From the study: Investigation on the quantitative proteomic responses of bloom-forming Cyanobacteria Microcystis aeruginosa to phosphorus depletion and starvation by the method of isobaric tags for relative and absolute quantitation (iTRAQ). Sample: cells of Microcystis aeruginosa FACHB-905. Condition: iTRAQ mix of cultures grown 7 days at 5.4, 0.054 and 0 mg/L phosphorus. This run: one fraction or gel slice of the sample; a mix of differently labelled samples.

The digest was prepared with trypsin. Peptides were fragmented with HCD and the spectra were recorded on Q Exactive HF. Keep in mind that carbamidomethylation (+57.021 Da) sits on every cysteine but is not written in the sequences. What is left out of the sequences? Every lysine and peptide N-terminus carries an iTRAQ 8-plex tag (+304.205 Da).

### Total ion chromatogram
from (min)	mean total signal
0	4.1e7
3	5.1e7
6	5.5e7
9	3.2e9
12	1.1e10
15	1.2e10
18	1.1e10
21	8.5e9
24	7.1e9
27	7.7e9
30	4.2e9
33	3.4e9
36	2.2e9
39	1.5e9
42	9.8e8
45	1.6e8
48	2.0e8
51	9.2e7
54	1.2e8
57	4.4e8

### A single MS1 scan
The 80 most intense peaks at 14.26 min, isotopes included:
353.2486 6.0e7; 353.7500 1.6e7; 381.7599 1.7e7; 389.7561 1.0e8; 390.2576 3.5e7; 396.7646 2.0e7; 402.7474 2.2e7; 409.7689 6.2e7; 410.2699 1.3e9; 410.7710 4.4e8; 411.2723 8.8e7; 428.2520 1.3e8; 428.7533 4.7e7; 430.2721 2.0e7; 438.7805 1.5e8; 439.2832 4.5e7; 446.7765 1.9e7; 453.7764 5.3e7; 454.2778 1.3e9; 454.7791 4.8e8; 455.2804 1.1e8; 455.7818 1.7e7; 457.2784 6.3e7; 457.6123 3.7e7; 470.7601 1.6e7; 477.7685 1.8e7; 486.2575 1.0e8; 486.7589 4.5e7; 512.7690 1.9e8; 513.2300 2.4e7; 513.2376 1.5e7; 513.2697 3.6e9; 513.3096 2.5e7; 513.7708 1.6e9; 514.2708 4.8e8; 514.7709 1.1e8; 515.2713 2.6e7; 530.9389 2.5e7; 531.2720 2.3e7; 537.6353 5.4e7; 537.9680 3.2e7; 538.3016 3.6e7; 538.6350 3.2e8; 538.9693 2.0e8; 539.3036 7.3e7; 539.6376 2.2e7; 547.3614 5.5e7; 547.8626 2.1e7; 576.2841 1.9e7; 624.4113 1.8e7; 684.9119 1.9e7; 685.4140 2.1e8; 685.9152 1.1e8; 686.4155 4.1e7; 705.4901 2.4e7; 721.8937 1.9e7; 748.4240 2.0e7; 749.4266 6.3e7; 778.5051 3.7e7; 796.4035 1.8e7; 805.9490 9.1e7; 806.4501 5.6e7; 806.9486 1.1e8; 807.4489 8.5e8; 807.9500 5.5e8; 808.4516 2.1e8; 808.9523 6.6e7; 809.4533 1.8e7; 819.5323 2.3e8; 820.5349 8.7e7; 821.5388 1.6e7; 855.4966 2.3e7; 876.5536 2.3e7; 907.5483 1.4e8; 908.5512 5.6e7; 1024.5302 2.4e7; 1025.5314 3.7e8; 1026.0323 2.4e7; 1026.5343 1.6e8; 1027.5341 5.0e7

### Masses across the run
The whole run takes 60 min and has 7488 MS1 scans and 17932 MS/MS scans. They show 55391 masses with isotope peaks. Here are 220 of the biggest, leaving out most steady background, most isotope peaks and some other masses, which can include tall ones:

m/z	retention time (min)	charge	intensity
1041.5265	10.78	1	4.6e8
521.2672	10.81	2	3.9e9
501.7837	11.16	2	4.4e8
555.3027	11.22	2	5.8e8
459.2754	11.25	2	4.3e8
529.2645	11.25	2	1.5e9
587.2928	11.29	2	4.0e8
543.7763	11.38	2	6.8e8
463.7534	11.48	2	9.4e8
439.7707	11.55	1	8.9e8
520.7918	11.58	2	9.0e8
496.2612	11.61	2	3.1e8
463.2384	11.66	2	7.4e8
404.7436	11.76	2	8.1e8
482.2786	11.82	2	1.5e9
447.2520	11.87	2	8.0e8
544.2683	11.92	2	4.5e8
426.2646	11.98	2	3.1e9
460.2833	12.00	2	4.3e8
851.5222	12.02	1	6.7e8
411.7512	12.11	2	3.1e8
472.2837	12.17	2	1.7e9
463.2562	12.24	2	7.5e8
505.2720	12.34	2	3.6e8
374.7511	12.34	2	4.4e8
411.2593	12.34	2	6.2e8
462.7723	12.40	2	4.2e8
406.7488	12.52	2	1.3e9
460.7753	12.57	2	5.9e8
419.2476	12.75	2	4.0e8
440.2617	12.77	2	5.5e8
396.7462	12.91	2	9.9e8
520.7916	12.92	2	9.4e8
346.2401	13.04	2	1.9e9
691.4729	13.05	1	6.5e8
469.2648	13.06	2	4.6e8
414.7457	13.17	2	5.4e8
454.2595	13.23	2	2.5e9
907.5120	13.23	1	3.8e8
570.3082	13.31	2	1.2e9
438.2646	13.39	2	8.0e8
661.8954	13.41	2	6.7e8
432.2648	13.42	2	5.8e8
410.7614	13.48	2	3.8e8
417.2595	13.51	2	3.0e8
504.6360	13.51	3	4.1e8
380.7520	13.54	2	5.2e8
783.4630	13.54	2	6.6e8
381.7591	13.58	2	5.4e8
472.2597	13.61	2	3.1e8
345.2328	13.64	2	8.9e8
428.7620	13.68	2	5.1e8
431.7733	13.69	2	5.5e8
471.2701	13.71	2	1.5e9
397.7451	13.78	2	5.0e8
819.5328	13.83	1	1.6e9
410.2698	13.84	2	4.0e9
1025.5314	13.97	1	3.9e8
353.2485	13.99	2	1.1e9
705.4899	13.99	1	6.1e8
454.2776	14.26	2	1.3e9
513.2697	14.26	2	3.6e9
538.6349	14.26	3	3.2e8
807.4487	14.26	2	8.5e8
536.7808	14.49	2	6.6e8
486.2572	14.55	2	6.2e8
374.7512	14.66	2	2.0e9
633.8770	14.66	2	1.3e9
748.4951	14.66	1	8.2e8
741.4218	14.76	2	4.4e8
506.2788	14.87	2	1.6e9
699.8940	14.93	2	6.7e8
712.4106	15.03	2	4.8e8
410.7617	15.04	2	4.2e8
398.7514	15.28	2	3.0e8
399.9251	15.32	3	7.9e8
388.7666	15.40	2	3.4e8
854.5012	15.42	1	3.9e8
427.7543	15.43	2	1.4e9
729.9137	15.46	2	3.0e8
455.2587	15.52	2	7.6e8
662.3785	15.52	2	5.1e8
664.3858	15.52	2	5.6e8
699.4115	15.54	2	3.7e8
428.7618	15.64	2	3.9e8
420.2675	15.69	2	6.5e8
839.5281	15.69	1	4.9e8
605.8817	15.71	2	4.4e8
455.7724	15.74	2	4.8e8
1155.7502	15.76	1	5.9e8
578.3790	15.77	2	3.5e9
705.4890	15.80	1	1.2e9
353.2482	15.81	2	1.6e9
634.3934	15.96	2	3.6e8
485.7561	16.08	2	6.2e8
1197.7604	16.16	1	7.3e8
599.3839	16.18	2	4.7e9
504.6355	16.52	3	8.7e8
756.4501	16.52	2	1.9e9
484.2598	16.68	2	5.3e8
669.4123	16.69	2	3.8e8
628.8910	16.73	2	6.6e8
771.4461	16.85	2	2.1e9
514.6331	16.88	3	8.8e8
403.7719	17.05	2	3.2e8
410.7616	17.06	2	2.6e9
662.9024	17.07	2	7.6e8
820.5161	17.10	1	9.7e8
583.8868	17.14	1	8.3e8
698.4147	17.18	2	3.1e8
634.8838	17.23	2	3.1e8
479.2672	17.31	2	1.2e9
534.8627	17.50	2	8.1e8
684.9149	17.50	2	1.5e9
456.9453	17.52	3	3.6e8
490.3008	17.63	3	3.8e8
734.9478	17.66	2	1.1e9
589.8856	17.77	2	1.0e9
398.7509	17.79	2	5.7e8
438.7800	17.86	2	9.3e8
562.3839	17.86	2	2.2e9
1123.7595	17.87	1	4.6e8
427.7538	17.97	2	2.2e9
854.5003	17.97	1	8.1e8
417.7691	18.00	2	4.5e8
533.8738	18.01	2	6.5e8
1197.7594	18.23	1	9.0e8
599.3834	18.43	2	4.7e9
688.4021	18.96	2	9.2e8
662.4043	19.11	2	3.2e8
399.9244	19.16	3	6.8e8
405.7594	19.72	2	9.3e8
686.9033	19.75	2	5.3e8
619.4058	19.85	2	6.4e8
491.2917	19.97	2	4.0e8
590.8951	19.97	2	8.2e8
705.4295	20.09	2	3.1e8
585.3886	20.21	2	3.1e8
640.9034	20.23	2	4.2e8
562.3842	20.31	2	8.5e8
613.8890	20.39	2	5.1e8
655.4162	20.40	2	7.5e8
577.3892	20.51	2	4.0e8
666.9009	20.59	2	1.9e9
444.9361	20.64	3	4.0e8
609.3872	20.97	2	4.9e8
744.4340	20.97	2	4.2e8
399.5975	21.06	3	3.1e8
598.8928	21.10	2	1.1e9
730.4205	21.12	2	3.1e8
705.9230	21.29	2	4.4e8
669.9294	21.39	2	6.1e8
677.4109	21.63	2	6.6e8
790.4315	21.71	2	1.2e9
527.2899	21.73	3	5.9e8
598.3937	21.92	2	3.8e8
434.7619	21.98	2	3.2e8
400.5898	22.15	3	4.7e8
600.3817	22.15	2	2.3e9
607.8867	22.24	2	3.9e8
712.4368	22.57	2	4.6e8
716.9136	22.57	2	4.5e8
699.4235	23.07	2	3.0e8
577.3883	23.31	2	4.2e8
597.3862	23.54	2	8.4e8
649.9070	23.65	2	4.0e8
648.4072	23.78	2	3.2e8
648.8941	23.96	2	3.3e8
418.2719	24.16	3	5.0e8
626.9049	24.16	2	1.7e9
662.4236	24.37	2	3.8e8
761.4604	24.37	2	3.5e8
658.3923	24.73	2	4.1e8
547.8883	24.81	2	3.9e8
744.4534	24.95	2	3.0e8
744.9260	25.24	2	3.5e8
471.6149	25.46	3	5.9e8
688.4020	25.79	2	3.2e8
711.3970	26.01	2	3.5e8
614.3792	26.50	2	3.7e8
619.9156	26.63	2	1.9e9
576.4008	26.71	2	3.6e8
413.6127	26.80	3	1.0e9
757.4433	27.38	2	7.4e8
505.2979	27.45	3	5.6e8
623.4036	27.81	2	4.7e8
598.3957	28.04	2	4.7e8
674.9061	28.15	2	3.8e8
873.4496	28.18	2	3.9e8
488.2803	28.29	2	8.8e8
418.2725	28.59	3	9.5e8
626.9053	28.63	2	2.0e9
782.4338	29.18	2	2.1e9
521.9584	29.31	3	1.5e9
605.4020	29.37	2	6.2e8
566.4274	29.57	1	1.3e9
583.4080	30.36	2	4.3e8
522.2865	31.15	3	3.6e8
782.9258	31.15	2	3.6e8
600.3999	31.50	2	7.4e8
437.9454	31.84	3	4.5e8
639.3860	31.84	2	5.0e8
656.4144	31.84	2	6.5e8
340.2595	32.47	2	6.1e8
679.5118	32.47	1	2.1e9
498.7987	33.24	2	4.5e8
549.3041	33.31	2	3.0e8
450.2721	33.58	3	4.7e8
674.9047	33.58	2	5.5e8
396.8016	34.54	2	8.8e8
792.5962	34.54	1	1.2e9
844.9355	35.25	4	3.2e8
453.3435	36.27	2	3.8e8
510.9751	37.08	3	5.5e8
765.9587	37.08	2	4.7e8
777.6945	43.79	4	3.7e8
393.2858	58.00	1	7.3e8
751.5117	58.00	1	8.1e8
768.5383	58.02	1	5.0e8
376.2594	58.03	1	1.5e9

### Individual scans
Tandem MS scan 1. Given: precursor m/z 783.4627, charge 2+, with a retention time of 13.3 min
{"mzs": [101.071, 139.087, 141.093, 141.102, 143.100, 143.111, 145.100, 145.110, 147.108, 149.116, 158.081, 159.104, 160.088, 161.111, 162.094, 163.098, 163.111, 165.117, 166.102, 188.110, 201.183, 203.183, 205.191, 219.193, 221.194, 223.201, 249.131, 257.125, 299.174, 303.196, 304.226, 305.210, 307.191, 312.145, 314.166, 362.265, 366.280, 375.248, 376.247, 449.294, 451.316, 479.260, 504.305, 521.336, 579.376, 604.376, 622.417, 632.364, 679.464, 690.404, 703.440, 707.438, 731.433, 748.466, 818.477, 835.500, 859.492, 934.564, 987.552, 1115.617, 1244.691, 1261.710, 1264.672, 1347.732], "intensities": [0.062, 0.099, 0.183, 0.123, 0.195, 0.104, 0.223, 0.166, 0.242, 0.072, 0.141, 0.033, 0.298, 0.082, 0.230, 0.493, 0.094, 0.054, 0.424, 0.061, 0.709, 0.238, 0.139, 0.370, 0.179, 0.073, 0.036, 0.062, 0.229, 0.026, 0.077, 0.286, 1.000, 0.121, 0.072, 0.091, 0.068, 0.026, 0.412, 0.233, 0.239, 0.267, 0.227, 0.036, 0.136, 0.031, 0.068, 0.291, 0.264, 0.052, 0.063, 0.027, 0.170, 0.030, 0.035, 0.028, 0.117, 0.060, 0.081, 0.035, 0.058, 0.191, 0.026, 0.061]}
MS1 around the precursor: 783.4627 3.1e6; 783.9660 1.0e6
Fragment assignments: 451.316 (y1 +K) | 579.376 (y3 +GA) | 707.438 (y4 +Q) | 835.500 (y5 +Q) | 934.564 (y6 +V) | 376.247 (b1 +A) | 504.305 (b2 +Q) | 632.364 (b3 +Q) | 731.433 (b4 +V) | 859.492 (b5 +Q) | 987.552 (b6 +Q) | 1115.617 (b8 +GA) | 690.404 (y4-NH3) | 818.477 (y5-NH3) | 604.376 (a3) | 703.440 (a4) | 101.071 (Q immonium) | 305.210 (intact tag)
Suggested sequence: AQQVQQGAK
Match confidence: near certain
Protein: Nucleoid-associated protein MAE_23910 (MAE_23910, B0JH61)

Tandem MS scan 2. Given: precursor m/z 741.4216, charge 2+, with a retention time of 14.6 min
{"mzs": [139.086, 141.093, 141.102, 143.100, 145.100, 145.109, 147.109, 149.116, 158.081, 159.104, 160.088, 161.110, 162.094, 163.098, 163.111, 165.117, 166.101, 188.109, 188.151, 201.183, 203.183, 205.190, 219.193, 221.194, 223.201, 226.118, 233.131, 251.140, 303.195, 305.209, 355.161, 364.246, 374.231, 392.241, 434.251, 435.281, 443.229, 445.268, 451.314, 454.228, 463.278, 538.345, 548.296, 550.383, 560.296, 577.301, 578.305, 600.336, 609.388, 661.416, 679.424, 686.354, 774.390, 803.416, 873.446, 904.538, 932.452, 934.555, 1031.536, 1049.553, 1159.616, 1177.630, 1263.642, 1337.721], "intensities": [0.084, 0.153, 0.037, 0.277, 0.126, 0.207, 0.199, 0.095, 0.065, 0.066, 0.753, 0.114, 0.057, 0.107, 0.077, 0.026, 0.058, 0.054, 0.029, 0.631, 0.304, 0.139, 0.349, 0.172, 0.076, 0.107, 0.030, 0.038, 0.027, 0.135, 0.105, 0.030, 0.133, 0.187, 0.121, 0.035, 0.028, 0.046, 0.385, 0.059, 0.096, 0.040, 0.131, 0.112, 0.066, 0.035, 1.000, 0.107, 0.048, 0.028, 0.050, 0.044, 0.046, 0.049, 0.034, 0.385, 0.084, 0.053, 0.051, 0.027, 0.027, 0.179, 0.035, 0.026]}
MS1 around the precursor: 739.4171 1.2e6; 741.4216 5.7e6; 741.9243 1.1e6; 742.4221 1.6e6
Fragment assignments: 451.314 (y1 +K) | 550.383 (y2 +V) | 679.424 (y3 +E) | 904.538 (y5 +PQ) | 392.241 (b1 +S) | 463.278 (b2 +A) | 578.305 (b3 +D) | 803.416 (b5 +PQ) | 932.452 (b6 +E) | 661.416 (y3-H2O) | 445.268 (b2-H2O) | 560.296 (b3-H2O) | 364.246 (a1) | 435.281 (a2) | 355.161 (internal PQE) | 454.228 (internal PQEV) | 305.209 (intact tag)
Suggested sequence: SADPQEVK
Match confidence: near certain
Protein: Flavoprotein (MAE_01310, B0JRA8)

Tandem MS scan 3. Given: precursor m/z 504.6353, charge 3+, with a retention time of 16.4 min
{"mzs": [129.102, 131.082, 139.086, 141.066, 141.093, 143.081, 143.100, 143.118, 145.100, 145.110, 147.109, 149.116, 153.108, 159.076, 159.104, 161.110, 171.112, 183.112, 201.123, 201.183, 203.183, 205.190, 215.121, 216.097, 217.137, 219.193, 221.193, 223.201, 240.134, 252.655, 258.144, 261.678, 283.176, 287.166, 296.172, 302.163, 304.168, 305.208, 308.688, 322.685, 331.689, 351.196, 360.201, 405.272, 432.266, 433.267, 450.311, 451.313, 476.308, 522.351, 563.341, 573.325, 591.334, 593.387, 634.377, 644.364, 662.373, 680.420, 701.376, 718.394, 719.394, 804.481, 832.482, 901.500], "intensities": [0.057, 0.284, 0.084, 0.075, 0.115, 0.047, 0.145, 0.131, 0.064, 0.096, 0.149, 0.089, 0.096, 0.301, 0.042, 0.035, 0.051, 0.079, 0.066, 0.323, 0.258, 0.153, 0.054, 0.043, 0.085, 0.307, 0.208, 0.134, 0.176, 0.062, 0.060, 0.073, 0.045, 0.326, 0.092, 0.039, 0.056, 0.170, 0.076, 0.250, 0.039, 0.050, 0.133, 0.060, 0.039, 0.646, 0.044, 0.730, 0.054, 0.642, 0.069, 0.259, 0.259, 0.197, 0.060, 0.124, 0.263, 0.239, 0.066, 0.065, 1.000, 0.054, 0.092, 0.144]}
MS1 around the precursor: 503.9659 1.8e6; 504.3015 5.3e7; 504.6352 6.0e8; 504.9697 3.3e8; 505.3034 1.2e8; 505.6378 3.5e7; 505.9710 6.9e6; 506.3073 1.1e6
Fragment assignments: 451.313 (y1 +K) | 522.351 (y2 +A) | 261.678 (y2^2) | 593.387 (y3 +A) | 680.420 (y4 +S) | 433.267 (b1 +Q) | 591.334 (b3 +AS) | 662.373 (b4 +A) | 719.394 (b5 +G) | 832.482 (b6 +L) | 573.325 (b3-H2O) | 644.364 (b4-H2O) | 701.376 (b5-H2O) | 901.500 (b7-H2O) | 405.272 (a1) | 476.308 (a2) | 563.341 (a3) | 634.377 (a4) | 804.481 (a6) | 131.082 (internal AS-CO) | 141.066 (internal AS-H2O) | 143.081 (internal AA) | 143.118 (internal GL-CO) | 159.076 (internal AS) | 171.112 (internal GL) | 183.112 (internal LS-H2O) | 201.123 (internal LS) | 216.097 (internal SAG) | 240.134 (internal GLS-H2O) | 258.144 (internal GLS) | 305.208 (intact tag)
Suggested sequence: QASAGLSAAK
Match confidence: near certain
Protein: Phycocyanin alpha subunit (cpcA1, B0JHB6)

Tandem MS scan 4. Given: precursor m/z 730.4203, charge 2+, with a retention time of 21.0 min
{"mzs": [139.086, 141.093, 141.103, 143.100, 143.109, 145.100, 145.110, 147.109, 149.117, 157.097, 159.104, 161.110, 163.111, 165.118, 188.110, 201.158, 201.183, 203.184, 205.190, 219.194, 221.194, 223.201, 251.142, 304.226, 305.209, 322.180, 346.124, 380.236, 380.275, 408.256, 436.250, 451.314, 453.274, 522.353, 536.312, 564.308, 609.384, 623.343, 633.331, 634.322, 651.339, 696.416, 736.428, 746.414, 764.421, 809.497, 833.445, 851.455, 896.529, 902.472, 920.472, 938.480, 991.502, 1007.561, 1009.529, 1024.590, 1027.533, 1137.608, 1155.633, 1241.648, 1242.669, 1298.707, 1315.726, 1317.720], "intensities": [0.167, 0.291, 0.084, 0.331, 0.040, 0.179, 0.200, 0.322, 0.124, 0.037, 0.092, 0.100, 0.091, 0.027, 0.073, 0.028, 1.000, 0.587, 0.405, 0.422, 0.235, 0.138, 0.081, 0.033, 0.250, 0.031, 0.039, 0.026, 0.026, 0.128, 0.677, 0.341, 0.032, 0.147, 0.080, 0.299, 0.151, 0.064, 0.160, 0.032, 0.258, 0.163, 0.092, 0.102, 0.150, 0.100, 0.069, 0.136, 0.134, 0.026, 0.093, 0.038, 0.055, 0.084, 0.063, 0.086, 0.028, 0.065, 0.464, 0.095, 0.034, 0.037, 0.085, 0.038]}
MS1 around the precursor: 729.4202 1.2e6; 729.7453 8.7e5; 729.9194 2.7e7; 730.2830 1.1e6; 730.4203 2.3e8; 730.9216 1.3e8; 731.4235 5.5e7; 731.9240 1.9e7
Fragment assignments: 451.314 (y1 +K) | 522.353 (y2 +A) | 609.384 (y3 +S) | 696.416 (y4 +S) | 809.497 (y5 +L) | 896.529 (y6 +S) | 1024.590 (y7 +Q) | 436.250 (b1 +M) | 564.308 (b2 +Q) | 651.339 (b3 +S) | 764.421 (b4 +L) | 851.455 (b5 +S) | 938.480 (b6 +S) | 1009.529 (b7 +A) | 1007.561 (y7-NH3) | 633.331 (b3-H2O) | 746.414 (b4-H2O) | 833.445 (b5-H2O) | 920.472 (b6-H2O) | 991.502 (b7-H2O) | 408.256 (a1) | 536.312 (a2) | 623.343 (a3) | 736.428 (a4) | 305.209 (intact tag)
Suggested sequence: MQSLSSAK
Match confidence: near certain
Protein: Phycobilisome small rod linker polypeptide (cpcD, B0JT34)

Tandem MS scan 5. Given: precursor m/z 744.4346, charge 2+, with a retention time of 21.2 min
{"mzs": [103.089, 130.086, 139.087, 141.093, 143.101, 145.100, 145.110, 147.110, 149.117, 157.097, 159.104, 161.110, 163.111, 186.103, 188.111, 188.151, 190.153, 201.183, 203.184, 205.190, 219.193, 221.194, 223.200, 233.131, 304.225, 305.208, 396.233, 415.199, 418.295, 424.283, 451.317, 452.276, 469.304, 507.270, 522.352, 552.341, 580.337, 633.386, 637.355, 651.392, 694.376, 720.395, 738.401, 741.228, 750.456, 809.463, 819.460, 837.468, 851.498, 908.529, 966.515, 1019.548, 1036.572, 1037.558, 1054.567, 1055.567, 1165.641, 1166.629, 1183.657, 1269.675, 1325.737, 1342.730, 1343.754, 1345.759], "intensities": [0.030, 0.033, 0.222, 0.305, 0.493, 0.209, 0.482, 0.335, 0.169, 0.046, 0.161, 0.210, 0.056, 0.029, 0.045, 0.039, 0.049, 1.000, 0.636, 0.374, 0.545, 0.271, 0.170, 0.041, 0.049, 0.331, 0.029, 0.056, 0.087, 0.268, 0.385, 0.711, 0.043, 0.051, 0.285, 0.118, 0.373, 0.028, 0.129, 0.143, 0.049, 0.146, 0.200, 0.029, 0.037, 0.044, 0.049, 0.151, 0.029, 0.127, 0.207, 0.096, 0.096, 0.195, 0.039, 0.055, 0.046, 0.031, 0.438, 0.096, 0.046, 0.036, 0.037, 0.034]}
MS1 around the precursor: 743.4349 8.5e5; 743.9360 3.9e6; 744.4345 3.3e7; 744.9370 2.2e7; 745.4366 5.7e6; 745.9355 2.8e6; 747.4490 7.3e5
Fragment assignments: 451.317 (y1 +K) | 522.352 (y2 +A) | 651.392 (y3 +E) | 750.456 (y4 +V) | 851.498 (y5 +T) | 908.529 (y6 +G) | 1036.572 (y7 +Q) | 452.276 (b1 +F) | 580.337 (b2 +Q) | 637.355 (b3 +G) | 738.401 (b4 +T) | 837.468 (b5 +V) | 966.515 (b6 +E) | 1037.558 (b7 +A) | 633.386 (y3-H2O) | 720.395 (b4-H2O) | 819.460 (b5-H2O) | 1019.548 (b7-H2O) | 424.283 (a1) | 552.341 (a2) | 305.208 (intact tag)
Suggested sequence: FQGTVEAK
Match confidence: near certain
Protein: Glyceraldehyde-3-phosphate dehydrogenase (MAE_34890, B0JMM6)

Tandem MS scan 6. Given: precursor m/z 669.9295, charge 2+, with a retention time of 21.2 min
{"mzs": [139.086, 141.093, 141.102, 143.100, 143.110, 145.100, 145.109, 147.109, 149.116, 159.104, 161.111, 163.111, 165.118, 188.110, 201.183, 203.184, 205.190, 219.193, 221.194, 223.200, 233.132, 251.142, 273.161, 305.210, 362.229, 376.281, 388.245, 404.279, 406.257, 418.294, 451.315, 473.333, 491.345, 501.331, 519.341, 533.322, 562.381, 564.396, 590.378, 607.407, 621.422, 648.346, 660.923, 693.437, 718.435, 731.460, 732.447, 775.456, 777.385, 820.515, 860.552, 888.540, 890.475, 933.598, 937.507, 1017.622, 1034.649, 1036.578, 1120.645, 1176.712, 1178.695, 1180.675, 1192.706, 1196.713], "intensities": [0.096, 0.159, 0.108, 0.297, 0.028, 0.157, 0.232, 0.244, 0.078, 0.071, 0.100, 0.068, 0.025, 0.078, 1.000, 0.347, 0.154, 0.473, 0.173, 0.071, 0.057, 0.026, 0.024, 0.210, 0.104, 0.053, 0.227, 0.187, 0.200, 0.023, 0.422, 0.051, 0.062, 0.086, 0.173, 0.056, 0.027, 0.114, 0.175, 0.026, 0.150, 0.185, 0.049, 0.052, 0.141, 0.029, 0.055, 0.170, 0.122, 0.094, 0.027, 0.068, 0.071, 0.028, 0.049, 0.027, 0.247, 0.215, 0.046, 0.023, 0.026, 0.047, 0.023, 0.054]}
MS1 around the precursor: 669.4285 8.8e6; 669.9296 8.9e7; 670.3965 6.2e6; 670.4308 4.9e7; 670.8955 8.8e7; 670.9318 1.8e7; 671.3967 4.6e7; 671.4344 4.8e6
Fragment assignments: 451.315 (y1 +K) | 564.396 (y2 +L) | 621.422 (y3 +G) | 820.515 (y5 +AQ) | 933.598 (y6 +L) | 406.257 (b1 +T) | 519.341 (b2 +L) | 590.378 (b3 +A) | 718.435 (b4 +Q) | 775.456 (b5 +G) | 888.540 (b6 +L) | 732.447 (y4-NH3) | 501.331 (b2-H2O) | 491.345 (a2) | 562.381 (a3) | 660.923 (prec-H2O^2) | 305.210 (intact tag)
Suggested sequence: TLAQGLK
Match confidence: near certain
Protein: Cytochrome b6-f complex iron-sulfur subunit (petC, B0JXB7)

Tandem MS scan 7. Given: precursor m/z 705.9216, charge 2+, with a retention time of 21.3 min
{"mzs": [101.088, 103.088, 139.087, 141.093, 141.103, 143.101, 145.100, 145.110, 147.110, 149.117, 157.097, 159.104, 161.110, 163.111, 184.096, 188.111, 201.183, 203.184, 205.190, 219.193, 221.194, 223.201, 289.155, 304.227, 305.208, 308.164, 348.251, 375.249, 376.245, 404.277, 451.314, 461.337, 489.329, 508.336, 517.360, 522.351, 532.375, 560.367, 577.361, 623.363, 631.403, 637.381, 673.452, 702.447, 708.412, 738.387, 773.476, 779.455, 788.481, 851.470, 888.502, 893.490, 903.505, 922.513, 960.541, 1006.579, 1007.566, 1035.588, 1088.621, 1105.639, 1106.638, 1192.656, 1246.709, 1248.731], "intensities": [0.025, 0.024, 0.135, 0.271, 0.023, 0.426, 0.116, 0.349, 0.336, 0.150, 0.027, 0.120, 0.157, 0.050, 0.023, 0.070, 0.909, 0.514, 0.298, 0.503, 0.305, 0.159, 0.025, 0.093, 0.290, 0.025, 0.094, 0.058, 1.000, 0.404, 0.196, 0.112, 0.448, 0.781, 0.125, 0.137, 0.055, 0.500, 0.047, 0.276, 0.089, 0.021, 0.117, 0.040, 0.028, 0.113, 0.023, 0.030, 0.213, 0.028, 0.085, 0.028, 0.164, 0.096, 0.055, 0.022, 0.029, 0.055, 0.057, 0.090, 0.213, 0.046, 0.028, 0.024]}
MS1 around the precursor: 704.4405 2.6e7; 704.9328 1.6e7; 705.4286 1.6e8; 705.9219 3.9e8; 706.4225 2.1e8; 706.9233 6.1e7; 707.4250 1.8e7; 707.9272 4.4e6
Fragment assignments: 451.314 (y1 +K) | 508.336 (y2 +G) | 623.363 (y3 +N(+0.98)) | 738.387 (y4 +D) | 1007.566 (y7 +LVG) | 404.277 (b1 +V) | 517.360 (b2 +L) | 673.452 (b4 +VG) | 788.481 (b5 +D) | 903.505 (b6 +N(+0.98)) | 960.541 (b7 +G)
Suggested sequence: VLVGDN(+0.98)GK
Match confidence: near certain
Protein: Tritium exchange subunit (MAE_45040, B0JTM3)

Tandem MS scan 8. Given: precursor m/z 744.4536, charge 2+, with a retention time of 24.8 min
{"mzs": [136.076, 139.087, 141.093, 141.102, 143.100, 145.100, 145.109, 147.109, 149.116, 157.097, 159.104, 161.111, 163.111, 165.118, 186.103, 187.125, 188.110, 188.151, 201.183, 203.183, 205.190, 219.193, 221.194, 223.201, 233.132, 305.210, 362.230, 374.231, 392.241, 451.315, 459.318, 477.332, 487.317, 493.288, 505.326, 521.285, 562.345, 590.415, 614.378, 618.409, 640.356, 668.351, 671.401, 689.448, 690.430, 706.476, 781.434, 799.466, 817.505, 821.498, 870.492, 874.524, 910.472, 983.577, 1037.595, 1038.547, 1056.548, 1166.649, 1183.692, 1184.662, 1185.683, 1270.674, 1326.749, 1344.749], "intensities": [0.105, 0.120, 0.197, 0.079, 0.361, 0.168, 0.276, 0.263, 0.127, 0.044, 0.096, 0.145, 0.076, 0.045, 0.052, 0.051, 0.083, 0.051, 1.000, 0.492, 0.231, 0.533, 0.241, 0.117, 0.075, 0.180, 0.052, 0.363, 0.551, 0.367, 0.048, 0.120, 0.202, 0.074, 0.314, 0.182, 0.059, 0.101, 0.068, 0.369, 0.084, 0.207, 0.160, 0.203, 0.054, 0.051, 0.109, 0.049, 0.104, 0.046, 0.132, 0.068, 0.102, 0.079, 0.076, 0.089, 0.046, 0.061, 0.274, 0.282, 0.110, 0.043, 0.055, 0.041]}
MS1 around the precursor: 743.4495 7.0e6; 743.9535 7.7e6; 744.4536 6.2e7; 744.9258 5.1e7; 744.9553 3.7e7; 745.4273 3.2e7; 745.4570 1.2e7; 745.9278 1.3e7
Fragment assignments: 451.315 (y1 +K) | 614.378 (y2 +Y) | 671.401 (y3 +G) | 799.466 (y4 +Q) | 870.492 (y5 +A) | 983.577 (y6 +L) | 392.241 (b1 +S) | 505.326 (b2 +L) | 618.409 (b3 +L) | 689.448 (b4 +A) | 817.505 (b5 +Q) | 874.524 (b6 +G) | 1037.595 (b7 +Y) | 487.317 (b2-H2O) | 477.332 (a2) | 590.415 (a3) | 136.076 (Y immonium) | 305.210 (intact tag)
Suggested sequence: SLLAQGYK
Match confidence: near certain
Protein: Carboxysome assembly protein CcmM (ccmM, B0JVM0)

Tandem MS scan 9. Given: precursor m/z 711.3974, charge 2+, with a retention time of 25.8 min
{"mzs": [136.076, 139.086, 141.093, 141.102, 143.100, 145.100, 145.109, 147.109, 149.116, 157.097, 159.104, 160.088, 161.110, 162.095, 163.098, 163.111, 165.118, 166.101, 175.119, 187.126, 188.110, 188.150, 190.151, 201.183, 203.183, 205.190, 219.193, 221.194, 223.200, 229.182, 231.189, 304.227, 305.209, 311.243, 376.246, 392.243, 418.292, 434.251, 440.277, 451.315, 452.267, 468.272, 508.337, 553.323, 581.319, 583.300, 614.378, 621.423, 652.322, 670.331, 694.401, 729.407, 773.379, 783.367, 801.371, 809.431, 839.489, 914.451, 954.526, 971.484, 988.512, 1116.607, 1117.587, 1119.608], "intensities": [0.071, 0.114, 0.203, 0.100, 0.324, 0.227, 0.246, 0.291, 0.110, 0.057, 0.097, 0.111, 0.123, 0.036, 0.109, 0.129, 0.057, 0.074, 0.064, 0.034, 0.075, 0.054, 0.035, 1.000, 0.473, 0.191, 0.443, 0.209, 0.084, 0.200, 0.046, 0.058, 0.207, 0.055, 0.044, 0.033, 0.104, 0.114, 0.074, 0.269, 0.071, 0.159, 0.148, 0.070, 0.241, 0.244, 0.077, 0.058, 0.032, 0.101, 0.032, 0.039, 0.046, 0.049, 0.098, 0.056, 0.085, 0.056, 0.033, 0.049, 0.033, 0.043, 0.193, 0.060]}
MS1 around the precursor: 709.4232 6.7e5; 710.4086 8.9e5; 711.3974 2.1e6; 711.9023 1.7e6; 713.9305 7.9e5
Fragment assignments: 451.315 (y1 +K) | 508.337 (y2 +G) | 621.423 (y3 +L) | 839.489 (y5 +SM) | 954.526 (y6 +D) | 468.272 (b1 +Y) | 583.300 (b2 +D) | 670.331 (b3 +S) | 801.371 (b4 +M) | 914.451 (b5 +L) | 971.484 (b6 +G) | 652.322 (b3-H2O) | 783.367 (b4-H2O) | 440.277 (a1) | 773.379 (a4) | 136.076 (Y immonium) | 305.209 (intact tag)
Suggested sequence: YDSMLGK
Match confidence: near certain
Protein: Glyceraldehyde-3-phosphate dehydrogenase (MAE_25030, B0JHH3)

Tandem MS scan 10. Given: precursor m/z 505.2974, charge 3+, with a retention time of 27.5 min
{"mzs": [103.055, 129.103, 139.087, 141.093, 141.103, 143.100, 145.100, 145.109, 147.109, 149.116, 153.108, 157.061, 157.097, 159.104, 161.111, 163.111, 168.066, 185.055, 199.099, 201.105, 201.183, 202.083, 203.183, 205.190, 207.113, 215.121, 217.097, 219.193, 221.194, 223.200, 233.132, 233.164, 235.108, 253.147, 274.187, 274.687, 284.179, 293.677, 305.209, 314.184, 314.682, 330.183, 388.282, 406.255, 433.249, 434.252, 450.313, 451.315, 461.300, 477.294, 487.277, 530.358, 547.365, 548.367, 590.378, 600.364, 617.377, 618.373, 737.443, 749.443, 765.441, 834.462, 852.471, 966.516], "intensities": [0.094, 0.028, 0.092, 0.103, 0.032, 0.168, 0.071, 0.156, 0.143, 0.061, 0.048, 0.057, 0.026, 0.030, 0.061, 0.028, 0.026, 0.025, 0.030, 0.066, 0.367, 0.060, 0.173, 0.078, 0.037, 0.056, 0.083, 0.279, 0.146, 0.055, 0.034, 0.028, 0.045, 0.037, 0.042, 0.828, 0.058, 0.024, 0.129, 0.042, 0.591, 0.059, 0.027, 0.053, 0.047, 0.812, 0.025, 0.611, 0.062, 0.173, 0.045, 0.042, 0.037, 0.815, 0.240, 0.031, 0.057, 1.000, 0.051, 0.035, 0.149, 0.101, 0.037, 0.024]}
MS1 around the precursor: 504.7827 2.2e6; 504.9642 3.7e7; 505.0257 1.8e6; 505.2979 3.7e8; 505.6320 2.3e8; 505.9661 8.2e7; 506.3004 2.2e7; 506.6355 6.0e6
Fragment assignments: 451.315 (y1 +K) | 548.367 (y2 +P) | 274.687 (y2^2) | 749.443 (y4 +SN) | 434.252 (b1 +E) | 618.373 (b3 +AL) | 765.441 (b4 +F) | 852.471 (b5 +S) | 966.516 (b6 +N) | 530.358 (y2-H2O) | 487.277 (b2-H2O) | 600.364 (b3-H2O) | 834.462 (b5-H2O) | 406.255 (a1) | 477.294 (a2) | 590.378 (a3) | 737.443 (a4) | 207.113 (internal FS-CO) | 217.097 (internal FS-H2O) | 235.108 (internal FS) | 305.209 (intact tag)
Suggested sequence: EALFSNPK
Match confidence: near certain
Protein: Fructose-1,6-bisphosphate aldolase (fbaA, B0JLP5)

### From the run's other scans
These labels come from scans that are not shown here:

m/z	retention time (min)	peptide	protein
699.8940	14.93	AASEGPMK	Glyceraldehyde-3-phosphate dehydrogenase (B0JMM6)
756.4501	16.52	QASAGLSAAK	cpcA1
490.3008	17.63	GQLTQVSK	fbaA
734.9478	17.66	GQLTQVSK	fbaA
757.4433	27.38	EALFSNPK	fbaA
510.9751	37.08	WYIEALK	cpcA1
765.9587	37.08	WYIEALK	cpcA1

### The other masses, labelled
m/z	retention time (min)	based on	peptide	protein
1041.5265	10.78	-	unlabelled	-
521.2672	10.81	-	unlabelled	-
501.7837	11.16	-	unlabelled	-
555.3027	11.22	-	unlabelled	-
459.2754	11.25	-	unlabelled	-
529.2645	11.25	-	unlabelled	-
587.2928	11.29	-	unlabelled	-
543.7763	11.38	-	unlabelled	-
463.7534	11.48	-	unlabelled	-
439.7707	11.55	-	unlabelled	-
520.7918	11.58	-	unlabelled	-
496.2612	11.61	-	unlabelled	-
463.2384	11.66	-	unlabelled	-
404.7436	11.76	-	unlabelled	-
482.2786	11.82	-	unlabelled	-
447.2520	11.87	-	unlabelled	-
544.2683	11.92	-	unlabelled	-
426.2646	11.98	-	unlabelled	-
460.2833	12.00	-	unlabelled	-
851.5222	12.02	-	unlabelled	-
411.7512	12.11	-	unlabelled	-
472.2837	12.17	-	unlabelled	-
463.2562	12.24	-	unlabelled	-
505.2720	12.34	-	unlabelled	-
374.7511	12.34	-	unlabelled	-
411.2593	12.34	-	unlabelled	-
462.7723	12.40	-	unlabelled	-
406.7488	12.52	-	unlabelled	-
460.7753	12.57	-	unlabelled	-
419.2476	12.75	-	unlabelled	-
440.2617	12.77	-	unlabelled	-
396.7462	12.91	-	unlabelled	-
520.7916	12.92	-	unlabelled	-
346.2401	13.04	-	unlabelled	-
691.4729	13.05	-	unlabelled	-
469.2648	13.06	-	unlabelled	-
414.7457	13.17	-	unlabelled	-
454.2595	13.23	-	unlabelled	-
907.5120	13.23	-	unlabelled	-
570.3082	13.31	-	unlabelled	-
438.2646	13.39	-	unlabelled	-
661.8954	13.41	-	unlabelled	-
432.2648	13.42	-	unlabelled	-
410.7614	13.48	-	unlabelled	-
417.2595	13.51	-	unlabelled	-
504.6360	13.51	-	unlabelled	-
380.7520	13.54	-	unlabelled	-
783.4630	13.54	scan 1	AQQVQQGAK	MAE_23910
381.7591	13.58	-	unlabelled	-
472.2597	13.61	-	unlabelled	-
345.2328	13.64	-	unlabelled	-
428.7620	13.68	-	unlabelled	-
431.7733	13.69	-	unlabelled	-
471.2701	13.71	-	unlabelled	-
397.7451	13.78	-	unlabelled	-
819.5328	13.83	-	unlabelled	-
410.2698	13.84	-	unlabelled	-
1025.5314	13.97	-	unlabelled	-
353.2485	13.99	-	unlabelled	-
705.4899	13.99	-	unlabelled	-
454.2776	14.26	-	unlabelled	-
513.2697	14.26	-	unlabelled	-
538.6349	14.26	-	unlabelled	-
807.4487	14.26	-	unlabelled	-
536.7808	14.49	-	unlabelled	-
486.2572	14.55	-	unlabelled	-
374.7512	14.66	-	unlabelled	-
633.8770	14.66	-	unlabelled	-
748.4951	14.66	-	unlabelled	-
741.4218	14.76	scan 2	SADPQEVK	Flavoprotein (B0JRA8)
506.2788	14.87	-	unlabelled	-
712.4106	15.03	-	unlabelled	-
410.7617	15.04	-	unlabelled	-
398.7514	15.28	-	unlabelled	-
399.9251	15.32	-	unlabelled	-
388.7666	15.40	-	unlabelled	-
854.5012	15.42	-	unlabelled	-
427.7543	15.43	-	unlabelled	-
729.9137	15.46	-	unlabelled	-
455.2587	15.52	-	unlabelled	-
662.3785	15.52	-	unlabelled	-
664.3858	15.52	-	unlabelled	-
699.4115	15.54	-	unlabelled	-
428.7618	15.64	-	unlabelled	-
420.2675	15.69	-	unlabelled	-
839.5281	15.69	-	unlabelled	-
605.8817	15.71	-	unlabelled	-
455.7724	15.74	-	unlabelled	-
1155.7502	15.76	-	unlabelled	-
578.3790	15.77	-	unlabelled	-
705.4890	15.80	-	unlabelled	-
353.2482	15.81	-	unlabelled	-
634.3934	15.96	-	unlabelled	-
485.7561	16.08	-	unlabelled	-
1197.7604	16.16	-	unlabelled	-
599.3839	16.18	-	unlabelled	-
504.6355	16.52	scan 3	QASAGLSAAK	cpcA1
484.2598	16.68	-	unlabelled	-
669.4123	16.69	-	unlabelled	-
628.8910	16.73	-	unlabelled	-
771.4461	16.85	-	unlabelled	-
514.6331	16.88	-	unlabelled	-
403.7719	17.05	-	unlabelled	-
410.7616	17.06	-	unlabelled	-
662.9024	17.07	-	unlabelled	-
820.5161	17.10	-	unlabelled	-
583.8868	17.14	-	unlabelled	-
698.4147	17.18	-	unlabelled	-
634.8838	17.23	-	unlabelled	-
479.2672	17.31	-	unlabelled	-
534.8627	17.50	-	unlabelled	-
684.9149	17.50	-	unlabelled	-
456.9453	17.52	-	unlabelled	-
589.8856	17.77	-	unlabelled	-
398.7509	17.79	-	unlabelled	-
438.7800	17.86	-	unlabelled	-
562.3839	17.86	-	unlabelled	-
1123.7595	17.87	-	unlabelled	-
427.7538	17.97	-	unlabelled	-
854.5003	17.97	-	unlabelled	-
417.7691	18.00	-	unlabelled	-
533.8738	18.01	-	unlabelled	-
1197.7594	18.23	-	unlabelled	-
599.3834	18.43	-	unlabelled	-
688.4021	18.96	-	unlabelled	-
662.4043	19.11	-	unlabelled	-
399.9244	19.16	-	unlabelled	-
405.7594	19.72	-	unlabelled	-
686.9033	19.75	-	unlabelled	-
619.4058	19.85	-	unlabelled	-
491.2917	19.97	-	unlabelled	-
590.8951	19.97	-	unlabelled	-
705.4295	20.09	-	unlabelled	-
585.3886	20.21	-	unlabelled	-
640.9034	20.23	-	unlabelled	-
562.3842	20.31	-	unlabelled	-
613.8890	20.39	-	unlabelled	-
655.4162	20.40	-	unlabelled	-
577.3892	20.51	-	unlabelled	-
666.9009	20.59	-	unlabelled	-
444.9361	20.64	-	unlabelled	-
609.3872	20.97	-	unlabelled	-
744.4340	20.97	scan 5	FQGTVEAK	Glyceraldehyde-3-phosphate dehydrogenase (B0JMM6)
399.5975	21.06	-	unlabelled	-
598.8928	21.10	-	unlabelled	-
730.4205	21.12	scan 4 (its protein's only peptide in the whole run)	MQSLSSAK	cpcD (rests on one peptide)
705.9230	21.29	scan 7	VLVGDN(+0.98)GK	Tritium exchange subunit (B0JTM3)
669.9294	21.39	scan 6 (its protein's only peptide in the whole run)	TLAQGLK	petC (rests on one peptide)
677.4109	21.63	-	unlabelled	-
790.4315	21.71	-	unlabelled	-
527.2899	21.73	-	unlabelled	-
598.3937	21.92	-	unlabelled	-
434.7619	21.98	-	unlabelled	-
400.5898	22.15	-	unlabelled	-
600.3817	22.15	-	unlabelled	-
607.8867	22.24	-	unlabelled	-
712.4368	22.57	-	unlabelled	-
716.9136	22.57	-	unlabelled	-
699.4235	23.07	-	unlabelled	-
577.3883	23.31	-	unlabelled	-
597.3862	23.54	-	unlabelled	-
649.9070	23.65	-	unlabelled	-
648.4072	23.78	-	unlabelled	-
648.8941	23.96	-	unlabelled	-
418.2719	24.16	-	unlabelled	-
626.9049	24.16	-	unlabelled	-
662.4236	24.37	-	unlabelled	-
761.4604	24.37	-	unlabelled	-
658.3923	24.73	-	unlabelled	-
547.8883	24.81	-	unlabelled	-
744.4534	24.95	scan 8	SLLAQGYK	ccmM
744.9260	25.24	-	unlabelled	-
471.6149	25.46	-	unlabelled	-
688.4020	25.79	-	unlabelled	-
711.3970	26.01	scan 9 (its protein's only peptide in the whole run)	YDSMLGK	Glyceraldehyde-3-phosphate dehydrogenase (B0JHH3) (rests on one peptide)
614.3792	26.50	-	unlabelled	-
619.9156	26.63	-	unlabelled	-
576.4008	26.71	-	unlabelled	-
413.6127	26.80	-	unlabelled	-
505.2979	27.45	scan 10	EALFSNPK	fbaA
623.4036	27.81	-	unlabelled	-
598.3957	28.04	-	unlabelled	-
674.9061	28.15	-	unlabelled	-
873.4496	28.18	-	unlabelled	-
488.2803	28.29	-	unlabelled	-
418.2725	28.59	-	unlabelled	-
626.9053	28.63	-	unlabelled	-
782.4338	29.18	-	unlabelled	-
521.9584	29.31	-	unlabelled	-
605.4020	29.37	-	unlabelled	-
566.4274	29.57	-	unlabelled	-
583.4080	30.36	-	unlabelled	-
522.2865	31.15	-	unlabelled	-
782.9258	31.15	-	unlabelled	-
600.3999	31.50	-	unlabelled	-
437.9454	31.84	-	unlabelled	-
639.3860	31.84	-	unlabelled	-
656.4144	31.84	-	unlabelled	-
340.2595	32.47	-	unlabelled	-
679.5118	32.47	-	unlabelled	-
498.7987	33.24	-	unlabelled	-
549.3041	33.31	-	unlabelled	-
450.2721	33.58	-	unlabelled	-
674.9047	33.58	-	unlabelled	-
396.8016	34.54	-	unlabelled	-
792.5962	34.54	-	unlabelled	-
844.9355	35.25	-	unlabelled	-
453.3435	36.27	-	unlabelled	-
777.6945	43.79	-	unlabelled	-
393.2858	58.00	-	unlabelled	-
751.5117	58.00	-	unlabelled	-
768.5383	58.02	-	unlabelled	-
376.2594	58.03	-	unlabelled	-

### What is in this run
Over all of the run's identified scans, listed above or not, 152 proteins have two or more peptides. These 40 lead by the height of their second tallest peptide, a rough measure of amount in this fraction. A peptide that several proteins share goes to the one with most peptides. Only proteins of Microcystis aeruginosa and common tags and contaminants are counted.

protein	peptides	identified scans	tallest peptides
Fructose-1,6-bisphosphate aldolase (fbaA, B0JLP5)	5	11	1.1e9 7.4e8 8.9e6
Phycocyanin alpha subunit (cpcA1, B0JHB6)	13	35	1.9e9 5.5e8 1.3e8
Glyceraldehyde-3-phosphate dehydrogenase (MAE_34890, B0JMM6)	4	8	6.7e8 4.2e8 3.0e6
Carboxysome assembly protein CcmM (ccmM, B0JVM0)	4	13	3.0e8 2.8e8 2.9e7
Transketolase (MAE_14970, B0JUD1)	4	8	3.4e8 2.2e8 4.6e7
Ribulose bisphosphate carboxylase large chain (cbbL, B0JVL8)	6	14	7.2e8 1.8e8 1.7e8
Photosystem II CP43 reaction center protein (psbC, B0JR68)	3	4	2.1e8 1.4e8 4.7e6
Tic22-like protein (MAE_38380, B0JPT6)	2	4	1.4e8 1.4e8
Phycobiliprotein ApcE (apcE, B0JW16)	6	11	1.5e8 1.0e8 9.2e7
ATP-dependent zinc metalloprotease FtsH (ftsH, B0JL29)	3	4	2.3e8 9.4e7 1.9e6
Glucose-1-phosphate adenylyltransferase (glgC, B0JJI5)	6	7	1.6e8 7.9e7 2.5e7
Alpha-1,4 glucan phosphorylase (MAE_20180, B0JXL3)	5	7	2.7e8 7.3e7 2.4e7
Uncharacterized AAA domain-containing protein ycf46 (MAE_26800, B0JIK4)	5	7	7.6e7 6.7e7 3.3e7
ATP synthase gamma chain (atpG, B0JWV2)	2	2	2.7e8 6.1e7
oligopeptidase A (MAE_12310, B0JT09)	3	6	9.4e7 5.9e7 1.9e7
SLH domain-containing protein (MAE_43600, B0JSM4)	3	8	1.1e8 5.8e7 5.3e7
Chaperone protein DnaK (dnaK, B0JTZ6)	4	5	1.9e8 5.2e7 1.5e7
Glutamine synthetase (glnA, B0JXC2)	3	6	6.3e7 5.0e7 0
Plasma membrane protein (MAE_61940, B0JKG2)	2	5	7.2e7 5.0e7
Flavoprotein (MAE_01310, B0JRA8)	3	3	4.4e8 4.7e7 2.0e7
Sulfate adenylyltransferase (sat, B0JW81)	2	6	5.4e7 4.5e7
Nucleoid-associated protein MAE_23910 (MAE_23910, B0JH61)	3	5	6.6e8 4.4e7 1.0e7
6-phosphogluconate dehydrogenase, decarboxylating (MAE_15220, B0JV10)	2	2	1.9e8 4.1e7
Large ribosomal subunit protein bL20 (rplT, B0JSJ8)	2	5	7.8e7 3.5e7
Ribosome-recycling factor (frr, B0JKT7)	3	4	9.0e7 3.5e7 0
Putative HlyD family secretion protein (MAE_40900, B0JR43)	2	4	5.0e7 3.5e7
ATP-dependent zinc metalloprotease FtsH (ftsH, B0JN40)	2	3	5.6e7 3.5e7
Hemoglobin subunit alpha (HBA, P01966, Bos taurus), a common contaminant	2	3	7.4e7 3.4e7
Phycocyanin beta subunit (cpcB1, B0JHB5)	9	19	5.4e7 3.3e7 3.2e7
Periplasmic binding protein (MAE_32490, B0JLP7)	3	5	2.4e8 3.3e7 0
Large ribosomal subunit protein uL2 (rplB, B0JI00)	2	3	6.1e7 3.1e7
Probable phosphoketolase (MAE_34870, B0JMM4)	2	6	6.8e7 3.0e7
thioredoxin-dependent peroxiredoxin (MAE_35830, B0JNH5)	5	10	1.0e8 2.9e7 1.6e7
Aldehyde-alcohol dehydrogenase (MAE_49340, B0JW13)	5	6	6.7e7 2.8e7 3.5e6
Anthranilate synthase component 1 (trpE, B0JGZ9)	2	2	3.2e7 2.7e7
Leucine--tRNA ligase (leuS, B0JTS8)	3	4	3.6e7 2.6e7 2.0e6
Small ribosomal subunit protein uS5 (rpsE, B0JHY7)	2	2	8.9e7 2.5e7
Allophycocyanin beta subunit (apcB, B0JRU8)	5	11	2.9e7 2.4e7 7.3e6
thioredoxin-dependent peroxiredoxin (MAE_60930, B0JK61)	5	7	7.4e7 2.3e7 5.7e6
DUF1257 domain-containing protein (MAE_26790, B0JIK3)	2	4	1.6e8 2.3e7